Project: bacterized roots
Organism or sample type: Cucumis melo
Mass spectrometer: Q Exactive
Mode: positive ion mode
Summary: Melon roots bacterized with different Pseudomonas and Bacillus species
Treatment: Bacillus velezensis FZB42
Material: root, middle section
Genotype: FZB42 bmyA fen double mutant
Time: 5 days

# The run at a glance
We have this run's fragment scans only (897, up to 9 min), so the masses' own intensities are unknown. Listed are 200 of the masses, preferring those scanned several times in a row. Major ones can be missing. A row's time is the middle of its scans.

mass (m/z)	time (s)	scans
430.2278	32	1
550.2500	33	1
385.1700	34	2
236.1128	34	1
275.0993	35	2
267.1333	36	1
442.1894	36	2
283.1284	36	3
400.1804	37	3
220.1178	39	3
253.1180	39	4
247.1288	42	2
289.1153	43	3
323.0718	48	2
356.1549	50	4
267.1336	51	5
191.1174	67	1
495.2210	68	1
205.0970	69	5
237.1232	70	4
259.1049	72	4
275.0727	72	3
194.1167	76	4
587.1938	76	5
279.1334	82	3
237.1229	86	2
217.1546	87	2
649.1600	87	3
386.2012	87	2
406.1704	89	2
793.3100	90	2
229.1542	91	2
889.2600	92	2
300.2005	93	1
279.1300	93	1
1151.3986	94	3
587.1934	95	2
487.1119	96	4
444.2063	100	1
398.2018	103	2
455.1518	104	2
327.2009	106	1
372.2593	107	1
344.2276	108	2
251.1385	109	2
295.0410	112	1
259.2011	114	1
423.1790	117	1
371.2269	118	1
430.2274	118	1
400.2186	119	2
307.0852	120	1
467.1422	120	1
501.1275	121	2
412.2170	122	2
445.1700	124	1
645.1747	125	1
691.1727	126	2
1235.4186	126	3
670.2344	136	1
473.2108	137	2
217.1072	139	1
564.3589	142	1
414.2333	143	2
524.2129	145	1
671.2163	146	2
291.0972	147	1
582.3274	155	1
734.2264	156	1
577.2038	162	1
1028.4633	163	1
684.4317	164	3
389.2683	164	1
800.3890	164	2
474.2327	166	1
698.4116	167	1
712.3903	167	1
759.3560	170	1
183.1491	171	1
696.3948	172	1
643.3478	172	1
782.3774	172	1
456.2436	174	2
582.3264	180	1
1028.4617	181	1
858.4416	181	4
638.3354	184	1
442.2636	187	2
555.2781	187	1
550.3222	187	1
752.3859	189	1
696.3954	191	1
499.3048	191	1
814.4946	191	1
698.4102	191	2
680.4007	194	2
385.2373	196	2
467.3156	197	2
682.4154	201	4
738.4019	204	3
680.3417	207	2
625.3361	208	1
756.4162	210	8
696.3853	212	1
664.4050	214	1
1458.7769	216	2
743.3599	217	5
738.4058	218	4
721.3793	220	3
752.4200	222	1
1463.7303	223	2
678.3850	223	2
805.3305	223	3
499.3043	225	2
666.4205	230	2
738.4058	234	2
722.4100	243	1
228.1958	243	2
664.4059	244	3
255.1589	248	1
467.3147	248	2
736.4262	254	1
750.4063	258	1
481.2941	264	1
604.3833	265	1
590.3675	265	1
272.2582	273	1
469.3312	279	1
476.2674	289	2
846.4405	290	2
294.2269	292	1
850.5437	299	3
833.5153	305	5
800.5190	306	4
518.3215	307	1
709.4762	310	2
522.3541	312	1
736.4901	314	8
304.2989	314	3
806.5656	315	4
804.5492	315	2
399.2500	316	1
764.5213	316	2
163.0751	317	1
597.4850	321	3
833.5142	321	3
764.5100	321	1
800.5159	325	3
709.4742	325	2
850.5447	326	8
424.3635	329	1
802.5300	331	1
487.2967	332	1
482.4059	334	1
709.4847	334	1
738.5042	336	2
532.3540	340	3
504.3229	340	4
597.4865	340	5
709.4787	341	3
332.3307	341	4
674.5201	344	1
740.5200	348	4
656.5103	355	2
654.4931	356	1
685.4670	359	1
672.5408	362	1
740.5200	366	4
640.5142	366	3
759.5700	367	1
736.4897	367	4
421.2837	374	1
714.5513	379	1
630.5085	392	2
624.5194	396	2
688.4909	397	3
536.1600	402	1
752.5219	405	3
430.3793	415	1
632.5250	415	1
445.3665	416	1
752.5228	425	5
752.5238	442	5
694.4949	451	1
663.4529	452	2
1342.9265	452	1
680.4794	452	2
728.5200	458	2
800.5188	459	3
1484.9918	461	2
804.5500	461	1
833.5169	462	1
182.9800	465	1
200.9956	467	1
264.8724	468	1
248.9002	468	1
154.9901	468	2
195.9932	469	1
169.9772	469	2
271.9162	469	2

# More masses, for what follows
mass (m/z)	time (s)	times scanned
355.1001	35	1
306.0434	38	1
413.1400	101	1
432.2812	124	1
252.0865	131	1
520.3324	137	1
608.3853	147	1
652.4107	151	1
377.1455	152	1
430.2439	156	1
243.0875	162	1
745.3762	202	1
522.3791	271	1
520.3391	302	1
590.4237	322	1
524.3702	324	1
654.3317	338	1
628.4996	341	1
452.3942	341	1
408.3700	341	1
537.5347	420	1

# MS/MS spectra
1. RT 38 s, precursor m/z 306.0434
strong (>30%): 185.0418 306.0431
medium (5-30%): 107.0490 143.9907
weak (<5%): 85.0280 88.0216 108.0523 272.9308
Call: Likely CN(C)C(=S)SC1OC(CO)C(O)C(O)C1O (C9H17NO5S2, [M+Na]+). (p = 0.74).
Chance of each structure for C9H17NO5S2 [M+Na]+: CN(C)C(=S)SC1OC(CO)C(O)C(O)C1O 0.74 | none of these 0.26
Fragment ions: 107.0490 = C7H7O+ | 143.9907 = C3H7NNaS2+ | 306.0431 = C9H17NNaO5S2+ precursor

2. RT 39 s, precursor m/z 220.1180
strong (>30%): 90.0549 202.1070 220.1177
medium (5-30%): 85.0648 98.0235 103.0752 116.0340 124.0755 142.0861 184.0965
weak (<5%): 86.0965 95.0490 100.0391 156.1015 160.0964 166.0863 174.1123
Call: [M+H]+, C9H17NO5, CC(C)(CO)C(O)C(=O)NCCC(=O)O, pantothenic acid [level 2].
Fragment ions: 85.0648 = C5H9O+ | 86.0965 = C5H12N+ | 90.0549 = C3H8NO2+ | 95.0490 = C6H7O+ | 98.0235 = C4H4NO2+ | 100.0391 = C4H6NO2+ | 103.0752 = C5H11O2+ (piece *C(O)C(C)(C)CO) | 116.0340 = C4H6NO3+ (piece *C(=O)NCCC(=O)O) | 124.0755 = C7H10NO+ | 142.0861 = C7H12NO2+ | 156.1015 = C8H14NO2+ | 160.0964 = C7H14NO3+ (piece *CNC(=O)C(O)C(C)(C)CO) | 166.0863 = C9H12NO2+ | 174.1123 = C8H16NO3+ | 184.0965 = C9H14NO3+ | 202.1070 = C9H16NO4+ | 220.1177 = C9H18NO5+ precursor

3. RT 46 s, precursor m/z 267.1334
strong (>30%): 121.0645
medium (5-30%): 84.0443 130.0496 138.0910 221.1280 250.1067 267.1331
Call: Likely gamma-glutamyltyramine, NC(CCC(=O)NCCc1ccc(O)cc1)C(=O)O (C13H18N2O4, [M+H]+). (p = 0.72).
Chance of each structure for C13H18N2O4 [M+H]+: gamma-glutamyltyramine, NC(CCC(=O)NCCc1ccc(O)cc1)C(=O)O 0.72 | NC(=O)CCC(NCCc1ccc(O)cc1)C(=O)O 0.03 | none of these 0.25
Fragment ions: 84.0443 = C4H6NO+ | 121.0645 = C8H9O+ (piece *CCc1ccc(O)cc1) | 130.0496 = C5H8NO3+ (piece *C(=O)CCC(N)C(=O)O) | 138.0910 = C8H12NO+ (piece *NCCc1ccc(O)cc1) | 221.1280 = C12H17N2O2+ | 250.1067 = C13H16NO4+ | 267.1331 = C13H19N2O4+ precursor

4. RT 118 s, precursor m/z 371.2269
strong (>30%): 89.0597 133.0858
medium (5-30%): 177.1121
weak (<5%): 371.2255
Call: [M+H]+ of C16H34O9: Octaethylene glycol, OCCOCCOCCOCCOCCOCCOCCOCCO. (p = 0.92).
Chance of each structure for C16H34O9 [M+H]+: Octaethylene glycol, OCCOCCOCCOCCOCCOCCOCCOCCO 0.92 | none of these 0.08
Fragment ions: 89.0597 = C4H9O2+ (piece *CCOCCO) | 133.0858 = C6H13O3+ (piece *CCOCCOCCO) | 177.1121 = C8H17O4+ (piece *CCOCCOCCOCCO) | 371.2255 = C16H35O9+ precursor

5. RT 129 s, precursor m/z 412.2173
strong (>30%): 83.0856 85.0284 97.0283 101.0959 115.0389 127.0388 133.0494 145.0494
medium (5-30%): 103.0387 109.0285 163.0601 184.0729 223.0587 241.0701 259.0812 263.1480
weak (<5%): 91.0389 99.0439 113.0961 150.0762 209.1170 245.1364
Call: C17H30O10, [M+NH4]+: 3-Hexenylvicianoside or an isomer (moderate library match). CCC=CCCOC1OC(COC2OCC(O)C(O)C2O)C(O)C(O)C1O.
Fragment ions: 83.0856 = C6H11+ | 85.0284 = C4H5O2+ | 91.0389 = C3H7O3+ | 97.0283 = C5H5O2+ | 99.0439 = C5H7O2+ | 101.0959 = C6H13O+ | 103.0387 = C4H7O3+ | 109.0285 = C6H5O2+ | 115.0389 = C5H7O3+ | 127.0388 = C6H7O3+ | 133.0494 = C5H9O4+ | 145.0494 = C6H9O4+ | 150.0762 = C5H12NO4+ | 163.0601 = C6H11O5+ | 209.1170 = C12H17O3+ | 223.0587 = C11H11O5+ | 263.1480 = C12H23O6+

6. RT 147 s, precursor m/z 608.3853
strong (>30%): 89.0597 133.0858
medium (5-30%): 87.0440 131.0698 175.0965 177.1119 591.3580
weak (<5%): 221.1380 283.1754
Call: Formula C26H54O14, ion [M+NH4]+. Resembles HO-PEG13-OH (OCCOCCOCCOCCOCCOCCOCCOCCOCCOCCOCCOCCOCCO) but not peak for peak; possibly an isomer.
Fragment ions: 87.0440 = C4H7O2+ | 89.0597 = C4H9O2+ | 133.0858 = C6H13O3+ | 177.1119 = C8H17O4+ | 221.1380 = C10H21O5+

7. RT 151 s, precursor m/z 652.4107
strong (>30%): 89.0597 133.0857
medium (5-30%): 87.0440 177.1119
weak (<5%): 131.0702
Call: [M+NH4]+ of C28H58O15. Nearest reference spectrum HO-PEG14-OH, OCCOCCOCCOCCOCCOCCOCCOCCOCCOCCOCCOCCOCCOCCO; the fit is partial, so an isomer is as likely.
Fragment ions: 87.0440 = C4H7O2+ | 89.0597 = C4H9O2+ | 131.0702 = C6H11O3+ | 133.0857 = C6H13O3+ | 177.1119 = C8H17O4+

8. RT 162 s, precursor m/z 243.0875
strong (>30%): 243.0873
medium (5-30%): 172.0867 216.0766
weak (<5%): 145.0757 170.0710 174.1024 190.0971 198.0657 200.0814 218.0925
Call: lumichrome, C12H10N4O2, [M+H]+, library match (level 2). SMILES Cc1cc2nc3nc(O)nc(O)c3nc2cc1C Regioisomers cannot be ruled out by MS2.
Fragment ions: 172.0867 = C10H10N3+ | 198.0657 = C11H8N3O+ | 200.0814 = C11H10N3O+ | 216.0766 = C11H10N3O2+ | 243.0873 = C12H11N4O2+ precursor

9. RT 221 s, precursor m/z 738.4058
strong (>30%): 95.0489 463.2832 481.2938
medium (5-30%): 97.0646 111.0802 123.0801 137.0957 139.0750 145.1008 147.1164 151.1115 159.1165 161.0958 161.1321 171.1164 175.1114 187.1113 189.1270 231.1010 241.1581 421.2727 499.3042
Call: Level 2: Cucurbitacin B 2-O-beta-D-glucoside | C38H56O13 | [M+NH4]+ | CC(=O)OC(C)(C)C=CC(=O)C(C)(O)C1C(O)CC2(C)C3CC=C4C(CC(OC5OC(CO)C(O)C(O)C5O)C(=O)C4(C)C)C3(C)C(=O)CC12C Isomers are not excluded.
Fragment ions: 95.0489 = C6H7O+ | 97.0646 = C6H9O+ | 111.0802 = C7H11O+ | 123.0801 = C8H11O+ | 137.0957 = C9H13O+ | 139.0750 = C8H11O2+ | 145.1008 = C11H13+ | 147.1164 = C11H15+ | 151.1115 = C10H15O+ | 159.1165 = C12H15+ | 161.0958 = C11H13O+ | 161.1321 = C12H17+ | 171.1164 = C13H15+ | 175.1114 = C12H15O+ | 187.1113 = C13H15O+ | 189.1270 = C13H17O+ | 231.1010 = C14H15O3+ | 241.1581 = C17H21O+ | 421.2727 = C28H37O3+ | 481.2938 = C30H41O5+

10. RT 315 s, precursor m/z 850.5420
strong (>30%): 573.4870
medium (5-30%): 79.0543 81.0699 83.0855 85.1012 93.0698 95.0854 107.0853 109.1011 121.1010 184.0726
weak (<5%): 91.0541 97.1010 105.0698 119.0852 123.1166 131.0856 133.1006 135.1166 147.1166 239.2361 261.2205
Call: Level 3: PI 34:3 | C43H77O13P | [M+NH4]+.
Fragment ions: 79.0543 = C6H7+ | 81.0699 = C6H9+ | 83.0855 = C6H11+ | 85.1012 = C6H13+ | 93.0698 = C7H9+ | 95.0854 = C7H11+ | 107.0853 = C8H11+ | 109.1011 = C8H13+ | 119.0852 = C9H11+ | 121.1010 = C9H13+ | 133.1006 = C10H13+ | 573.4870 = C37H65O4+

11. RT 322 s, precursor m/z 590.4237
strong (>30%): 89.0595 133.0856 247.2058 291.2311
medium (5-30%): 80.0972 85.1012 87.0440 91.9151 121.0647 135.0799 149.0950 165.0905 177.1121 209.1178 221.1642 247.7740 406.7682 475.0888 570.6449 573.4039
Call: Tentatively CCCCCCCCCc1ccc(OCCOCCOCCOCCOCCOCCOCCOCCO)cc1 or a related isomer (C31H56O9, [M+NH4]+). (p = 0.52).
Chance of each structure for C31H56O9 [M+NH4]+: CCCCCCCCCc1ccc(OCCOCCOCCOCCOCCOCCOCCOCCO)cc1 0.30 | CCCCCCC(C)(C)c1ccc(OCCOCCOCCOCCOCCOCCOCCOCCO)cc1 0.20 | none of these 0.50
Fragment ions: 85.1012 = C6H13+ | 87.0440 = C4H7O2+ | 121.0647 = C8H9O+ | 135.0799 = C9H11O+ | 149.0950 = C10H13O+ | 165.0905 = C10H13O2+ | 209.1178 = C12H17O3+ | 247.2058 = C17H27O+ | 291.2311 = C19H31O2+

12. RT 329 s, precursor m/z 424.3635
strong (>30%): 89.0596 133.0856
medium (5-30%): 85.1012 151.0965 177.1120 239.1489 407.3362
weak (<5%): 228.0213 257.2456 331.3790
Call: Likely Laureth-5, CCCCCCCCCCCCOCCOCCOCCOCCOCCO or a close isomer (C22H46O6, [M+NH4]+). (p = 0.81).
Fragment ions: 85.1012 = C6H13+ | 151.0965 = C6H15O4+ | 239.1489 = C10H23O6+ | 407.3362 = C22H47O6+

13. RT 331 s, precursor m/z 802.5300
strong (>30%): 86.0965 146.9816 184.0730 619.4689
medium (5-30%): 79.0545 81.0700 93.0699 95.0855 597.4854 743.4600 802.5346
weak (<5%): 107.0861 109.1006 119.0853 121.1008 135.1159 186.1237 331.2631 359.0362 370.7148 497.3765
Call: [M+Na]+ of PC 36:5, C44H78NO8P. (p = 0.93).
Fragment ions: 79.0545 = C6H7+ | 81.0700 = C6H9+ | 86.0965 = C5H12N+ | 93.0699 = C7H9+ | 95.0855 = C7H11+ | 146.9816 = C2H5NaO4P+ | 743.4600 = C41H69NaO8P+ | 802.5346 = C44H78NNaO8P+ precursor

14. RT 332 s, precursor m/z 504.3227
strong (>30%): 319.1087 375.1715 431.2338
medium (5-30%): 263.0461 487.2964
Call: Tentatively CC(C)(C)c1cc2c(c(C(C)(C)C)c1)OP(=O)(O)Oc1c(cc(C(C)(C)C)cc1C(C)(C)C)C2 (C29H43O4P, [M+NH4]+). (p = 0.63).
Chance of each structure for C29H43O4P [M+NH4]+: CC(C)(C)c1cc2c(c(C(C)(C)C)c1)OP(=O)(O)Oc1c(cc(C(C)(C)C)cc1C(C)(C)C)C2 0.63 | none of these 0.37
Fragment ions: 263.0461 = C13H12O4P+ | 319.1087 = C17H20O4P+ | 375.1715 = C21H28O4P+ | 431.2338 = C25H36O4P+ | 487.2964 = C29H44O4P+

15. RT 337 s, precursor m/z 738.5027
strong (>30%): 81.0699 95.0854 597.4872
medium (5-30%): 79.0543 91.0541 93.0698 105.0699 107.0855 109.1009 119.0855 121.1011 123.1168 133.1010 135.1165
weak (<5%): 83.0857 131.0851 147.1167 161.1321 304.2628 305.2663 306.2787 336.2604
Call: Fragments are those of a phosphatidylethanolamine. Mass fits PE 36:5, C41H72NO8P, as [M+H]+. Only the total of carbons and double bonds is known.
Fragment ions: 79.0543 = C6H7+ | 81.0699 = C6H9+ | 91.0541 = C7H7+ | 93.0698 = C7H9+ | 95.0854 = C7H11+ | 105.0699 = C8H9+ | 107.0855 = C8H11+ | 109.1009 = C8H13+ | 119.0855 = C9H11+ | 121.1011 = C9H13+ | 123.1168 = C9H15+ | 133.1010 = C10H13+ | 135.1165 = C10H15+ | 597.4872 = C39H65O4+

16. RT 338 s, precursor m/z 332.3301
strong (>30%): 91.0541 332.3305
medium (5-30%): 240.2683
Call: Benzyl-dimethyl-tetradecylammonium, CCCCCCCCCCCCCC[N+](C)(C)Cc1ccccc1 or a close isomer (C23H42N, [M]+). (p = 0.97).
Fragment ions: 91.0541 = C7H7+ | 240.2683 = C16H34N+ | 332.3305 = C23H42N+ precursor

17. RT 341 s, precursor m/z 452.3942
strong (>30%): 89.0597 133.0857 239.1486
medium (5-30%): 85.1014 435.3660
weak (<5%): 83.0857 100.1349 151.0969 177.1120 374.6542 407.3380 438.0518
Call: Likely CCCCCCCCCCCCCCOCCOCCOCCOCCOCCO or a close isomer (C24H50O6, [M+NH4]+). (p = 0.74).
Fragment ions: 85.1014 = C6H13+ | 239.1486 = C10H23O6+ | 435.3660 = C24H51O6+

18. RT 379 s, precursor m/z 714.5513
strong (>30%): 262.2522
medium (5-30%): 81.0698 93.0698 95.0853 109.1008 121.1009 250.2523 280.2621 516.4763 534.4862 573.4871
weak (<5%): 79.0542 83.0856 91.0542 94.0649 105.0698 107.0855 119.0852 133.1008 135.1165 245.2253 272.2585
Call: A weak lead: HexCer 34:2;O3, C40H75NO9, [M+H]+. (p = 0.63).
Fragment ions: 79.0542 = C6H7+ | 81.0698 = C6H9+ | 91.0542 = C7H7+ | 93.0698 = C7H9+ | 94.0649 = C6H8N+ | 95.0853 = C7H11+ | 109.1008 = C8H13+ | 119.0852 = C9H11+ | 121.1009 = C9H13+ | 133.1008 = C10H13+ | 250.2523 = C17H32N+ | 262.2522 = C18H32N+ | 280.2621 = C18H34NO+ | 516.4763 = C34H62NO2+ | 534.4862 = C34H64NO3+ | 573.4871 = C37H65O4+

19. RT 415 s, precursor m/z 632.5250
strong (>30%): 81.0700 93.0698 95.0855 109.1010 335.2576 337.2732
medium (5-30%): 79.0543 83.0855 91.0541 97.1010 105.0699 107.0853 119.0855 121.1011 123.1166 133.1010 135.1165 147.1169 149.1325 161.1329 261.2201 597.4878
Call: Fragments are those of a diacylglycerol. Mass fits DG 18:2_18:3, C39H66O5, as [M+NH4]+.
Fragment ions: 79.0543 = C6H7+ | 81.0700 = C6H9+ | 83.0855 = C6H11+ | 91.0541 = C7H7+ | 93.0698 = C7H9+ | 95.0855 = C7H11+ | 97.1010 = C7H13+ | 105.0699 = C8H9+ | 107.0853 = C8H11+ | 109.1010 = C8H13+ | 119.0855 = C9H11+ | 121.1011 = C9H13+ | 123.1166 = C9H15+ | 133.1010 = C10H13+ | 135.1165 = C10H15+ | 147.1169 = C11H15+ | 149.1325 = C11H17+ | 161.1329 = C12H17+ | 261.2201 = C18H29O+ | 335.2576 = C21H35O3+ | 337.2732 = C21H37O3+ | 597.4878 = C39H65O4+

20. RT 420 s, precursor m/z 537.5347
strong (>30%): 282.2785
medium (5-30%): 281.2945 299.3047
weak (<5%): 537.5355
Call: Likely N-[2-(hexadecanoylamino)ethyl]hexadecanamide, CCCCCCCCCCCCCCCC(=O)NCCNC(=O)CCCCCCCCCCCCCCC or a close isomer (C34H68N2O2, [M+H]+). (p = 0.73). Class: Fatty Acyls.
Fragment ions: 281.2945 = C18H37N2+ | 282.2785 = C18H36NO+ | 299.3047 = C18H39N2O+ | 537.5355 = C34H69N2O2+ precursor

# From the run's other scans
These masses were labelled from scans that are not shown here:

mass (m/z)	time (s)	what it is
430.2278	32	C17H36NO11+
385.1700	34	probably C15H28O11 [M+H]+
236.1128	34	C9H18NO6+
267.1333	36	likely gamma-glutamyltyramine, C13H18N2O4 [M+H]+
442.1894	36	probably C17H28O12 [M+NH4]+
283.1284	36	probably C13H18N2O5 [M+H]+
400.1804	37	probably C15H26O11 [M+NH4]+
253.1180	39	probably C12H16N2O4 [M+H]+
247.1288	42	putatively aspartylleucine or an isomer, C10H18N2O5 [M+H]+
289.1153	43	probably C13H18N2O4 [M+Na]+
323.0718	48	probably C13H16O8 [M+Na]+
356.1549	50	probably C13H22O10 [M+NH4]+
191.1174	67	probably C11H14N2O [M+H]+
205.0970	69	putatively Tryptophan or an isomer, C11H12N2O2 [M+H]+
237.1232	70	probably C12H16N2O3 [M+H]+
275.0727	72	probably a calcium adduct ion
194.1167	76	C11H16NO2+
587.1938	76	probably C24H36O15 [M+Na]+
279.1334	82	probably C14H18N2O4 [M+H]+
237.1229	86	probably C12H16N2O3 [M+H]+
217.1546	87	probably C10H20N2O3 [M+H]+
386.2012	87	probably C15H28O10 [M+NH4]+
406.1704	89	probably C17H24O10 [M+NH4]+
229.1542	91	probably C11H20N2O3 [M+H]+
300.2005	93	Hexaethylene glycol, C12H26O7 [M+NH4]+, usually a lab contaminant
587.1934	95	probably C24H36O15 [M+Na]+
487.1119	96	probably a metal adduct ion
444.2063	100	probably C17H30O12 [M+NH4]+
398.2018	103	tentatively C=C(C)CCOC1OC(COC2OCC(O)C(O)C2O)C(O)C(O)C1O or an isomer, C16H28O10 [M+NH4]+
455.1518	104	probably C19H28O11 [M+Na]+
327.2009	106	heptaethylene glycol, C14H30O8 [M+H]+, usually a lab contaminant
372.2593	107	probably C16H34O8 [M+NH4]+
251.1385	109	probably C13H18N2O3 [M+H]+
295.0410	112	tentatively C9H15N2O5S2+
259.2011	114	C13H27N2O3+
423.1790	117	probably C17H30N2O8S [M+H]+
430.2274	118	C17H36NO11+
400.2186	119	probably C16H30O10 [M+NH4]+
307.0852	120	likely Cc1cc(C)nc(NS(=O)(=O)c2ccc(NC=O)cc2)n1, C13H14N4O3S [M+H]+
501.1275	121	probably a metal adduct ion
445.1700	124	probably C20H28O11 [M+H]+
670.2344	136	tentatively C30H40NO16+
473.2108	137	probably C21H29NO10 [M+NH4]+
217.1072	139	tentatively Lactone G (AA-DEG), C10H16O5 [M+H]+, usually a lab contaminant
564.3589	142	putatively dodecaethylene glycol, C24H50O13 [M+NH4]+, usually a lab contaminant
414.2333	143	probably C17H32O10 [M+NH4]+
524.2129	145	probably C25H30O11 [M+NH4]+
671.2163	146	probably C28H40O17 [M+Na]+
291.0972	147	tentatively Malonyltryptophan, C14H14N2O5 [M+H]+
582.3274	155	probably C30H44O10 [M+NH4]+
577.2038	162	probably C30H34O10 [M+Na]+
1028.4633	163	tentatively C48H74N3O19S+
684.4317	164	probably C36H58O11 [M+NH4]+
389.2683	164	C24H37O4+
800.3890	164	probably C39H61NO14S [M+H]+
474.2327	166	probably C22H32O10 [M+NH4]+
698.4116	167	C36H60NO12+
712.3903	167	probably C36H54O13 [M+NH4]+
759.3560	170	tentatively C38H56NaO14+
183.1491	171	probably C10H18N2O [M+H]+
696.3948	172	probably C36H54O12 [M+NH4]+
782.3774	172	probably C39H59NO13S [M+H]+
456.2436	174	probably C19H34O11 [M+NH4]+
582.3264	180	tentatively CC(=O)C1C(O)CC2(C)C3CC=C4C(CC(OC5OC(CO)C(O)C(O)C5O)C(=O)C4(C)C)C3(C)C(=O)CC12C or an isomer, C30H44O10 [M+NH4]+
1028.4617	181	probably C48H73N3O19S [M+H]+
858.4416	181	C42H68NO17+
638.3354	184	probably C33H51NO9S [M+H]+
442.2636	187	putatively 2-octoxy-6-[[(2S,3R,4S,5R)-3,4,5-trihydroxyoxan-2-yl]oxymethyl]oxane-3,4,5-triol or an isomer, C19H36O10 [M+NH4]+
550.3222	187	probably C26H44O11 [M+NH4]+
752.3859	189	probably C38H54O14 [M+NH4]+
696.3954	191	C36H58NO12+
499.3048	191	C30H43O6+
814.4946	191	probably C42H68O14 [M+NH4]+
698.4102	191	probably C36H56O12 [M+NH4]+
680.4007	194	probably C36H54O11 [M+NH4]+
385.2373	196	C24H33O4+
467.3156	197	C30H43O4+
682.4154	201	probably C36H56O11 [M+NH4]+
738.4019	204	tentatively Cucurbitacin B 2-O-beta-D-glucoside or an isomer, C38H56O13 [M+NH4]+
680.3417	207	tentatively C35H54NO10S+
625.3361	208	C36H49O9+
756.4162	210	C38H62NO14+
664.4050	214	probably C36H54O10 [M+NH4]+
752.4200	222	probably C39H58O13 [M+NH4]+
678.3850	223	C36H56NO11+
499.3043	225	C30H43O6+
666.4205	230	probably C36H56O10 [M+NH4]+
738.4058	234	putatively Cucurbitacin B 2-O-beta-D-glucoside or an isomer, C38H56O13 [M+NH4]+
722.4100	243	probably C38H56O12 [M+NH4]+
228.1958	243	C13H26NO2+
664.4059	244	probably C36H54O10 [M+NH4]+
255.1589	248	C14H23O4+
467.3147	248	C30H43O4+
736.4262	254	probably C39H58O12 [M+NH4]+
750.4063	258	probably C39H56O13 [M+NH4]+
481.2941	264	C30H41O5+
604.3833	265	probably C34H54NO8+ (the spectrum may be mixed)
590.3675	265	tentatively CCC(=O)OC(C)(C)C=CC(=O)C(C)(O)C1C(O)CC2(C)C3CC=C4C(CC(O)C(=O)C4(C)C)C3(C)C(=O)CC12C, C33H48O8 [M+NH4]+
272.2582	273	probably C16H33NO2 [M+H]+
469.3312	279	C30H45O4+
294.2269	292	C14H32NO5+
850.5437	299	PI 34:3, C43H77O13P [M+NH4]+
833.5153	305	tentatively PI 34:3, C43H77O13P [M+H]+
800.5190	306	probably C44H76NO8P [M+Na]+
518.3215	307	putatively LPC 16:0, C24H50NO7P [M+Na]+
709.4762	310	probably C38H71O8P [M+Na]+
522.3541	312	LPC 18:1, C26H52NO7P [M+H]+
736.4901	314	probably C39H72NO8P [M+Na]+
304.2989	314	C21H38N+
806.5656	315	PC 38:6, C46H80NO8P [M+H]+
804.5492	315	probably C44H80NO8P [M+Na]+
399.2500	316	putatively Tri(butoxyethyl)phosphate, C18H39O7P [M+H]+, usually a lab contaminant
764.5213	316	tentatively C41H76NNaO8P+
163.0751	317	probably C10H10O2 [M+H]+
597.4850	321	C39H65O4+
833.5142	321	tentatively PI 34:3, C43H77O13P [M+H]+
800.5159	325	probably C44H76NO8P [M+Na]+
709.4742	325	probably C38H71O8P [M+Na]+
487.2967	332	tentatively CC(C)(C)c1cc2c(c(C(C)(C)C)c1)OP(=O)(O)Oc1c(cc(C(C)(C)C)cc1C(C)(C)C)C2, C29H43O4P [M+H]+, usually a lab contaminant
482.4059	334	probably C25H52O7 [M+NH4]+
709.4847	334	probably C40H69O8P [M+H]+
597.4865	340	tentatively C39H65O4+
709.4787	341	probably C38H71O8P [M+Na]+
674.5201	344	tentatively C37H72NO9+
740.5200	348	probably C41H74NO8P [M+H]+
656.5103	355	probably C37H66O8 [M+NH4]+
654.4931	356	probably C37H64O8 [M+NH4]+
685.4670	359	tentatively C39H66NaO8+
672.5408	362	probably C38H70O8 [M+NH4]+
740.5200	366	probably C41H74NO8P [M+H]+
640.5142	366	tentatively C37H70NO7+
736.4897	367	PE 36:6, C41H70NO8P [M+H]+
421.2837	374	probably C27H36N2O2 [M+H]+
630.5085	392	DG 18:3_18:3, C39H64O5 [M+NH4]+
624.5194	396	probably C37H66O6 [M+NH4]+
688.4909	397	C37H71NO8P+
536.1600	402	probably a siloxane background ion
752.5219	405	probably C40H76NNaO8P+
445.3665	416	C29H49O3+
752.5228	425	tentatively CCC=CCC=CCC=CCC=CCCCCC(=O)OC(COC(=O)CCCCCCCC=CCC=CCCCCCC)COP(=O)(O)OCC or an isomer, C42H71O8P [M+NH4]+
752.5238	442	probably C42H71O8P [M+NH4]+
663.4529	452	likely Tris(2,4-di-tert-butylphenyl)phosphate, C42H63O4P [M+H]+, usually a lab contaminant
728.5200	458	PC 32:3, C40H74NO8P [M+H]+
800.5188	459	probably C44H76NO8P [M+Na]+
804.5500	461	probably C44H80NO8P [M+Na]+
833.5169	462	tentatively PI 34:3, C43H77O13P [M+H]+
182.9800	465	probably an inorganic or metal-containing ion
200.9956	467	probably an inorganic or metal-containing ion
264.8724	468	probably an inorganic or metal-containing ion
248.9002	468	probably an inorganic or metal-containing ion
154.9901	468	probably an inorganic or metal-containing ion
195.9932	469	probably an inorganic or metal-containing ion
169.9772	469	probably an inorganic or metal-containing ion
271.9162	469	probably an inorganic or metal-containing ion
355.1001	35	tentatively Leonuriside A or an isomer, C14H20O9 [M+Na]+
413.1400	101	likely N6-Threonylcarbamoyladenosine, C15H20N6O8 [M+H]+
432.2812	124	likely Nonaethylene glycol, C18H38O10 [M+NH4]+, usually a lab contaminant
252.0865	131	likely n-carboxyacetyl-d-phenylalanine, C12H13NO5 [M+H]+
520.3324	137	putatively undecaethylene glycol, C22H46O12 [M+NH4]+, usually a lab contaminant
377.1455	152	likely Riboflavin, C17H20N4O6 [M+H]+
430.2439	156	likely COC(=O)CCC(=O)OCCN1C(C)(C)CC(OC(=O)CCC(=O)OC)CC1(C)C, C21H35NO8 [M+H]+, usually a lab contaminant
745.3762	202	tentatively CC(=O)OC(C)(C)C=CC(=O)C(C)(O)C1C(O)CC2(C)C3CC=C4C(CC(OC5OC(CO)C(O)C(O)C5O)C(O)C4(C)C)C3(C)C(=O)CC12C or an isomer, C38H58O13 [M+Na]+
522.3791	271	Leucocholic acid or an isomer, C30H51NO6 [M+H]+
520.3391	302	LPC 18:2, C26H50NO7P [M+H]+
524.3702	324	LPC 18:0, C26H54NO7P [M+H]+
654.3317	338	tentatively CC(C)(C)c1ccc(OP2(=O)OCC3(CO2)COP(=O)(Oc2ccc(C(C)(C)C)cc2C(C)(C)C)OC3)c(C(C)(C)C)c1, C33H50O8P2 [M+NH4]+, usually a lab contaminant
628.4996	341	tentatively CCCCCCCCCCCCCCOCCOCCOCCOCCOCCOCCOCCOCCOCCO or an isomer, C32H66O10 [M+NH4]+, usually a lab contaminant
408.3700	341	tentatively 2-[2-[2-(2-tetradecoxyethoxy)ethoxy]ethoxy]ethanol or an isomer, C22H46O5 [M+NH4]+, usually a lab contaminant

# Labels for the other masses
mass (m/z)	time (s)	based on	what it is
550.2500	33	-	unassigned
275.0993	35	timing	probably [M+Na]+ of the molecule that gives 253.1180 (C12H16N2O4)
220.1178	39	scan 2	putatively pantothenic acid, C9H17NO5 [M+H]+
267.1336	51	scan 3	likely gamma-glutamyltyramine, C13H18N2O4 [M+H]+
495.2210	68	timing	probably [2M+Na]+ of the molecule that gives 237.1232 (C12H16N2O3)
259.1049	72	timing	probably [M+Na]+ of the molecule that gives 237.1232 (C12H16N2O3)
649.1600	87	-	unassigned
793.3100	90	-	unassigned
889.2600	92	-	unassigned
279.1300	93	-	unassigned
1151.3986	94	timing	probably [2M+Na]+ of the molecule that gives 587.1934 (C24H36O15)
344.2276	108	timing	probably [M+NH4]+ of the molecule that gives 327.2009 (heptaethylene glycol), usually a lab contaminant
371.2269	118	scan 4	Octaethylene glycol, C16H34O9 [M+H]+, usually a lab contaminant
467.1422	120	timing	probably [M+2Na-H]+ of the molecule that gives 423.1790 (C17H30N2O8S)
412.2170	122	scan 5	tentatively 3-Hexenylvicianoside or an isomer, C17H30O10 [M+NH4]+
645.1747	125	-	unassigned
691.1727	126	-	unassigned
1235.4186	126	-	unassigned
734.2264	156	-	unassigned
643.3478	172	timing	probably [M+H-2H2O]+ of the molecule that gives 696.3948 (C36H54O12)
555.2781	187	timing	probably [M+Na]+ of the molecule that gives 550.3222 (C26H44O11)
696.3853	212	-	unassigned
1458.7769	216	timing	probably [2M+NH4]+ of the molecule that gives 738.4058 (putatively Cucurbitacin B 2-O-beta-D-glucoside or an isomer)
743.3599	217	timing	probably [M+Na]+ of the molecule that gives 738.4058 (putatively Cucurbitacin B 2-O-beta-D-glucoside or an isomer)
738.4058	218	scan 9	putatively Cucurbitacin B 2-O-beta-D-glucoside or an isomer, C38H56O13 [M+NH4]+
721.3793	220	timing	probably [M+H]+ of the molecule that gives 738.4058 (putatively Cucurbitacin B 2-O-beta-D-glucoside or an isomer)
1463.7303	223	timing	probably [2M+Na]+ of the molecule that gives 738.4058 (putatively Cucurbitacin B 2-O-beta-D-glucoside or an isomer)
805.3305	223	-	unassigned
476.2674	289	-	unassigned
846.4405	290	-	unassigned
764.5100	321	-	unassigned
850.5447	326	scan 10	PI 34:3, C43H77O13P [M+NH4]+
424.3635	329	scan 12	likely Laureth-5 or an isomer, C22H46O6 [M+NH4]+, usually a lab contaminant
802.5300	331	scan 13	PC 36:5, C44H78NO8P [M+Na]+
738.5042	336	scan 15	PE 36:5, C41H72NO8P [M+H]+
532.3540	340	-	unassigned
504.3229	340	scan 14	tentatively CC(C)(C)c1cc2c(c(C(C)(C)C)c1)OP(=O)(O)Oc1c(cc(C(C)(C)C)cc1C(C)(C)C)C2, C29H43O4P [M+NH4]+, usually a lab contaminant
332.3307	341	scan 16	Benzyl-dimethyl-tetradecylammonium or an isomer, C23H42N [M]+, usually a lab contaminant
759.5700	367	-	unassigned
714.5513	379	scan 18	tentatively HexCer 34:2;O3, C40H75NO9 [M+H]+
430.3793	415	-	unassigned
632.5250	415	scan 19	DG 18:2_18:3, C39H66O5 [M+NH4]+
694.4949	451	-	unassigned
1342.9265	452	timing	probably [2M+NH4]+ of the molecule that gives 663.4529 (likely Tris(2,4-di-tert-butylphenyl)phosphate), usually a lab contaminant
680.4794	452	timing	probably [M+NH4]+ of the molecule that gives 663.4529 (likely Tris(2,4-di-tert-butylphenyl)phosphate), usually a lab contaminant
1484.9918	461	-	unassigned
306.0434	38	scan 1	likely CN(C)C(=S)SC1OC(CO)C(O)C(O)C1O, C9H17NO5S2 [M+Na]+
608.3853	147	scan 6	tentatively HO-PEG13-OH or an isomer, C26H54O14 [M+NH4]+, usually a lab contaminant
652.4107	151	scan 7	tentatively HO-PEG14-OH or an isomer, C28H58O15 [M+NH4]+, usually a lab contaminant
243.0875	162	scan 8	putatively lumichrome, C12H10N4O2 [M+H]+
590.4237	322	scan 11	tentatively CCCCCCCCCc1ccc(OCCOCCOCCOCCOCCOCCOCCOCCO)cc1 or an isomer, C31H56O9 [M+NH4]+, usually a lab contaminant
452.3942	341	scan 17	likely CCCCCCCCCCCCCCOCCOCCOCCOCCOCCO or an isomer, C24H50O6 [M+NH4]+, usually a lab contaminant
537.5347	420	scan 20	likely N-[2-(hexadecanoylamino)ethyl]hexadecanamide or an isomer, C34H68N2O2 [M+H]+, usually a lab contaminant

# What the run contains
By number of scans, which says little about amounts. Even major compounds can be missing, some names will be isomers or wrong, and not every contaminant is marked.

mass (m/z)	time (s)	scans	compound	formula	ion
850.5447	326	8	PI 34:3	C43H77O13P	[M+NH4]+
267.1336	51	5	likely gamma-glutamyltyramine	C13H18N2O4	[M+H]+
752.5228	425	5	tentatively CCC=CCC=CCC=CCC=CCCCCC(=O)OC(COC(=O)CCCCCCCC=CCC=CCCCCCC)COP(=O)(O)OCC or an isomer	C42H71O8P	[M+NH4]+
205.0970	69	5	putatively Tryptophan or an isomer	C11H12N2O2	[M+H]+
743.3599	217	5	putatively Cucurbitacin B 2-O-beta-D-glucoside or an isomer	C38H56O13	probably [M+Na]+
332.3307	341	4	Benzyl-dimethyl-tetradecylammonium or an isomer, usually a lab contaminant	C23H42N	[M]+
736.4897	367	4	PE 36:6	C41H70NO8P	[M+H]+
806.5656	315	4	PC 38:6	C46H80NO8P	[M+H]+
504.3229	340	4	tentatively CC(C)(C)c1cc2c(c(C(C)(C)C)c1)OP(=O)(O)Oc1c(cc(C(C)(C)C)cc1C(C)(C)C)C2, usually a lab contaminant	C29H43O4P	[M+NH4]+
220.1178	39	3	putatively pantothenic acid	C9H17NO5	[M+H]+
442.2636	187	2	putatively 2-octoxy-6-[[(2S,3R,4S,5R)-3,4,5-trihydroxyoxan-2-yl]oxymethyl]oxane-3,4,5-triol or an isomer	C19H36O10	[M+NH4]+
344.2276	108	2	heptaethylene glycol, usually a lab contaminant	C14H30O8	probably [M+NH4]+
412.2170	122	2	tentatively 3-Hexenylvicianoside or an isomer	C17H30O10	[M+NH4]+
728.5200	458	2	PC 32:3	C40H74NO8P	[M+H]+
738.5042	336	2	PE 36:5	C41H72NO8P	[M+H]+
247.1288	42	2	putatively aspartylleucine or an isomer	C10H18N2O5	[M+H]+
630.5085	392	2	DG 18:3_18:3	C39H64O5	[M+NH4]+
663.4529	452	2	likely Tris(2,4-di-tert-butylphenyl)phosphate, usually a lab contaminant	C42H63O4P	[M+H]+
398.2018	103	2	tentatively C=C(C)CCOC1OC(COC2OCC(O)C(O)C2O)C(O)C(O)C1O or an isomer	C16H28O10	[M+NH4]+
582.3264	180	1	tentatively CC(=O)C1C(O)CC2(C)C3CC=C4C(CC(OC5OC(CO)C(O)C(O)C5O)C(=O)C4(C)C)C3(C)C(=O)CC12C or an isomer	C30H44O10	[M+NH4]+
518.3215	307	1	putatively LPC 16:0	C24H50NO7P	[M+Na]+
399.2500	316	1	putatively Tri(butoxyethyl)phosphate, usually a lab contaminant	C18H39O7P	[M+H]+
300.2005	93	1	Hexaethylene glycol, usually a lab contaminant	C12H26O7	[M+NH4]+
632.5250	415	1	DG 18:2_18:3	C39H66O5	[M+NH4]+
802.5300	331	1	PC 36:5	C44H78NO8P	[M+Na]+
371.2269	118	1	Octaethylene glycol, usually a lab contaminant	C16H34O9	[M+H]+
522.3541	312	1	LPC 18:1	C26H52NO7P	[M+H]+
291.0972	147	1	tentatively Malonyltryptophan	C14H14N2O5	[M+H]+
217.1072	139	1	tentatively Lactone G (AA-DEG), usually a lab contaminant	C10H16O5	[M+H]+
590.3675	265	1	tentatively CCC(=O)OC(C)(C)C=CC(=O)C(C)(O)C1C(O)CC2(C)C3CC=C4C(CC(O)C(=O)C4(C)C)C3(C)C(=O)CC12C	C33H48O8	[M+NH4]+
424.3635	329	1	likely Laureth-5 or an isomer, usually a lab contaminant	C22H46O6	[M+NH4]+
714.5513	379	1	tentatively HexCer 34:2;O3	C40H75NO9	[M+H]+
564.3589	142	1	putatively dodecaethylene glycol, usually a lab contaminant	C24H50O13	[M+NH4]+
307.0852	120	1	likely Cc1cc(C)nc(NS(=O)(=O)c2ccc(NC=O)cc2)n1	C13H14N4O3S	[M+H]+
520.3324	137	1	putatively undecaethylene glycol, usually a lab contaminant	C22H46O12	[M+NH4]+
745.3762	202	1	tentatively CC(=O)OC(C)(C)C=CC(=O)C(C)(O)C1C(O)CC2(C)C3CC=C4C(CC(OC5OC(CO)C(O)C(O)C5O)C(O)C4(C)C)C3(C)C(=O)CC12C or an isomer	C38H58O13	[M+Na]+
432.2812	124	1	likely Nonaethylene glycol, usually a lab contaminant	C18H38O10	[M+NH4]+
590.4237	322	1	tentatively CCCCCCCCCc1ccc(OCCOCCOCCOCCOCCOCCOCCOCCO)cc1 or an isomer, usually a lab contaminant	C31H56O9	[M+NH4]+
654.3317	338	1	tentatively CC(C)(C)c1ccc(OP2(=O)OCC3(CO2)COP(=O)(Oc2ccc(C(C)(C)C)cc2C(C)(C)C)OC3)c(C(C)(C)C)c1, usually a lab contaminant	C33H50O8P2	[M+NH4]+
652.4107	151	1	tentatively HO-PEG14-OH or an isomer, usually a lab contaminant	C28H58O15	[M+NH4]+
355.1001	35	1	tentatively Leonuriside A or an isomer	C14H20O9	[M+Na]+
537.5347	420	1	likely N-[2-(hexadecanoylamino)ethyl]hexadecanamide or an isomer, usually a lab contaminant	C34H68N2O2	[M+H]+
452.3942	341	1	likely CCCCCCCCCCCCCCOCCOCCOCCOCCOCCO or an isomer, usually a lab contaminant	C24H50O6	[M+NH4]+
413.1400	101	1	likely N6-Threonylcarbamoyladenosine	C15H20N6O8	[M+H]+
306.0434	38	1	likely CN(C)C(=S)SC1OC(CO)C(O)C(O)C1O	C9H17NO5S2	[M+Na]+
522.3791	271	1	Leucocholic acid or an isomer	C30H51NO6	[M+H]+
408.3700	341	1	tentatively 2-[2-[2-(2-tetradecoxyethoxy)ethoxy]ethoxy]ethanol or an isomer, usually a lab contaminant	C22H46O5	[M+NH4]+
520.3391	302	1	LPC 18:2	C26H50NO7P	[M+H]+
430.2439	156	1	likely COC(=O)CCC(=O)OCCN1C(C)(C)CC(OC(=O)CCC(=O)OC)CC1(C)C, usually a lab contaminant	C21H35NO8	[M+H]+
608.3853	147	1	tentatively HO-PEG13-OH or an isomer, usually a lab contaminant	C26H54O14	[M+NH4]+
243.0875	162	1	putatively lumichrome	C12H10N4O2	[M+H]+
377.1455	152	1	likely Riboflavin	C17H20N4O6	[M+H]+
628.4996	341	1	tentatively CCCCCCCCCCCCCCOCCOCCOCCOCCOCCOCCOCCOCCOCCO or an isomer, usually a lab contaminant	C32H66O10	[M+NH4]+
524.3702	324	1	LPC 18:0	C26H54NO7P	[M+H]+
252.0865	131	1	likely n-carboxyacetyl-d-phenylalanine	C12H13NO5	[M+H]+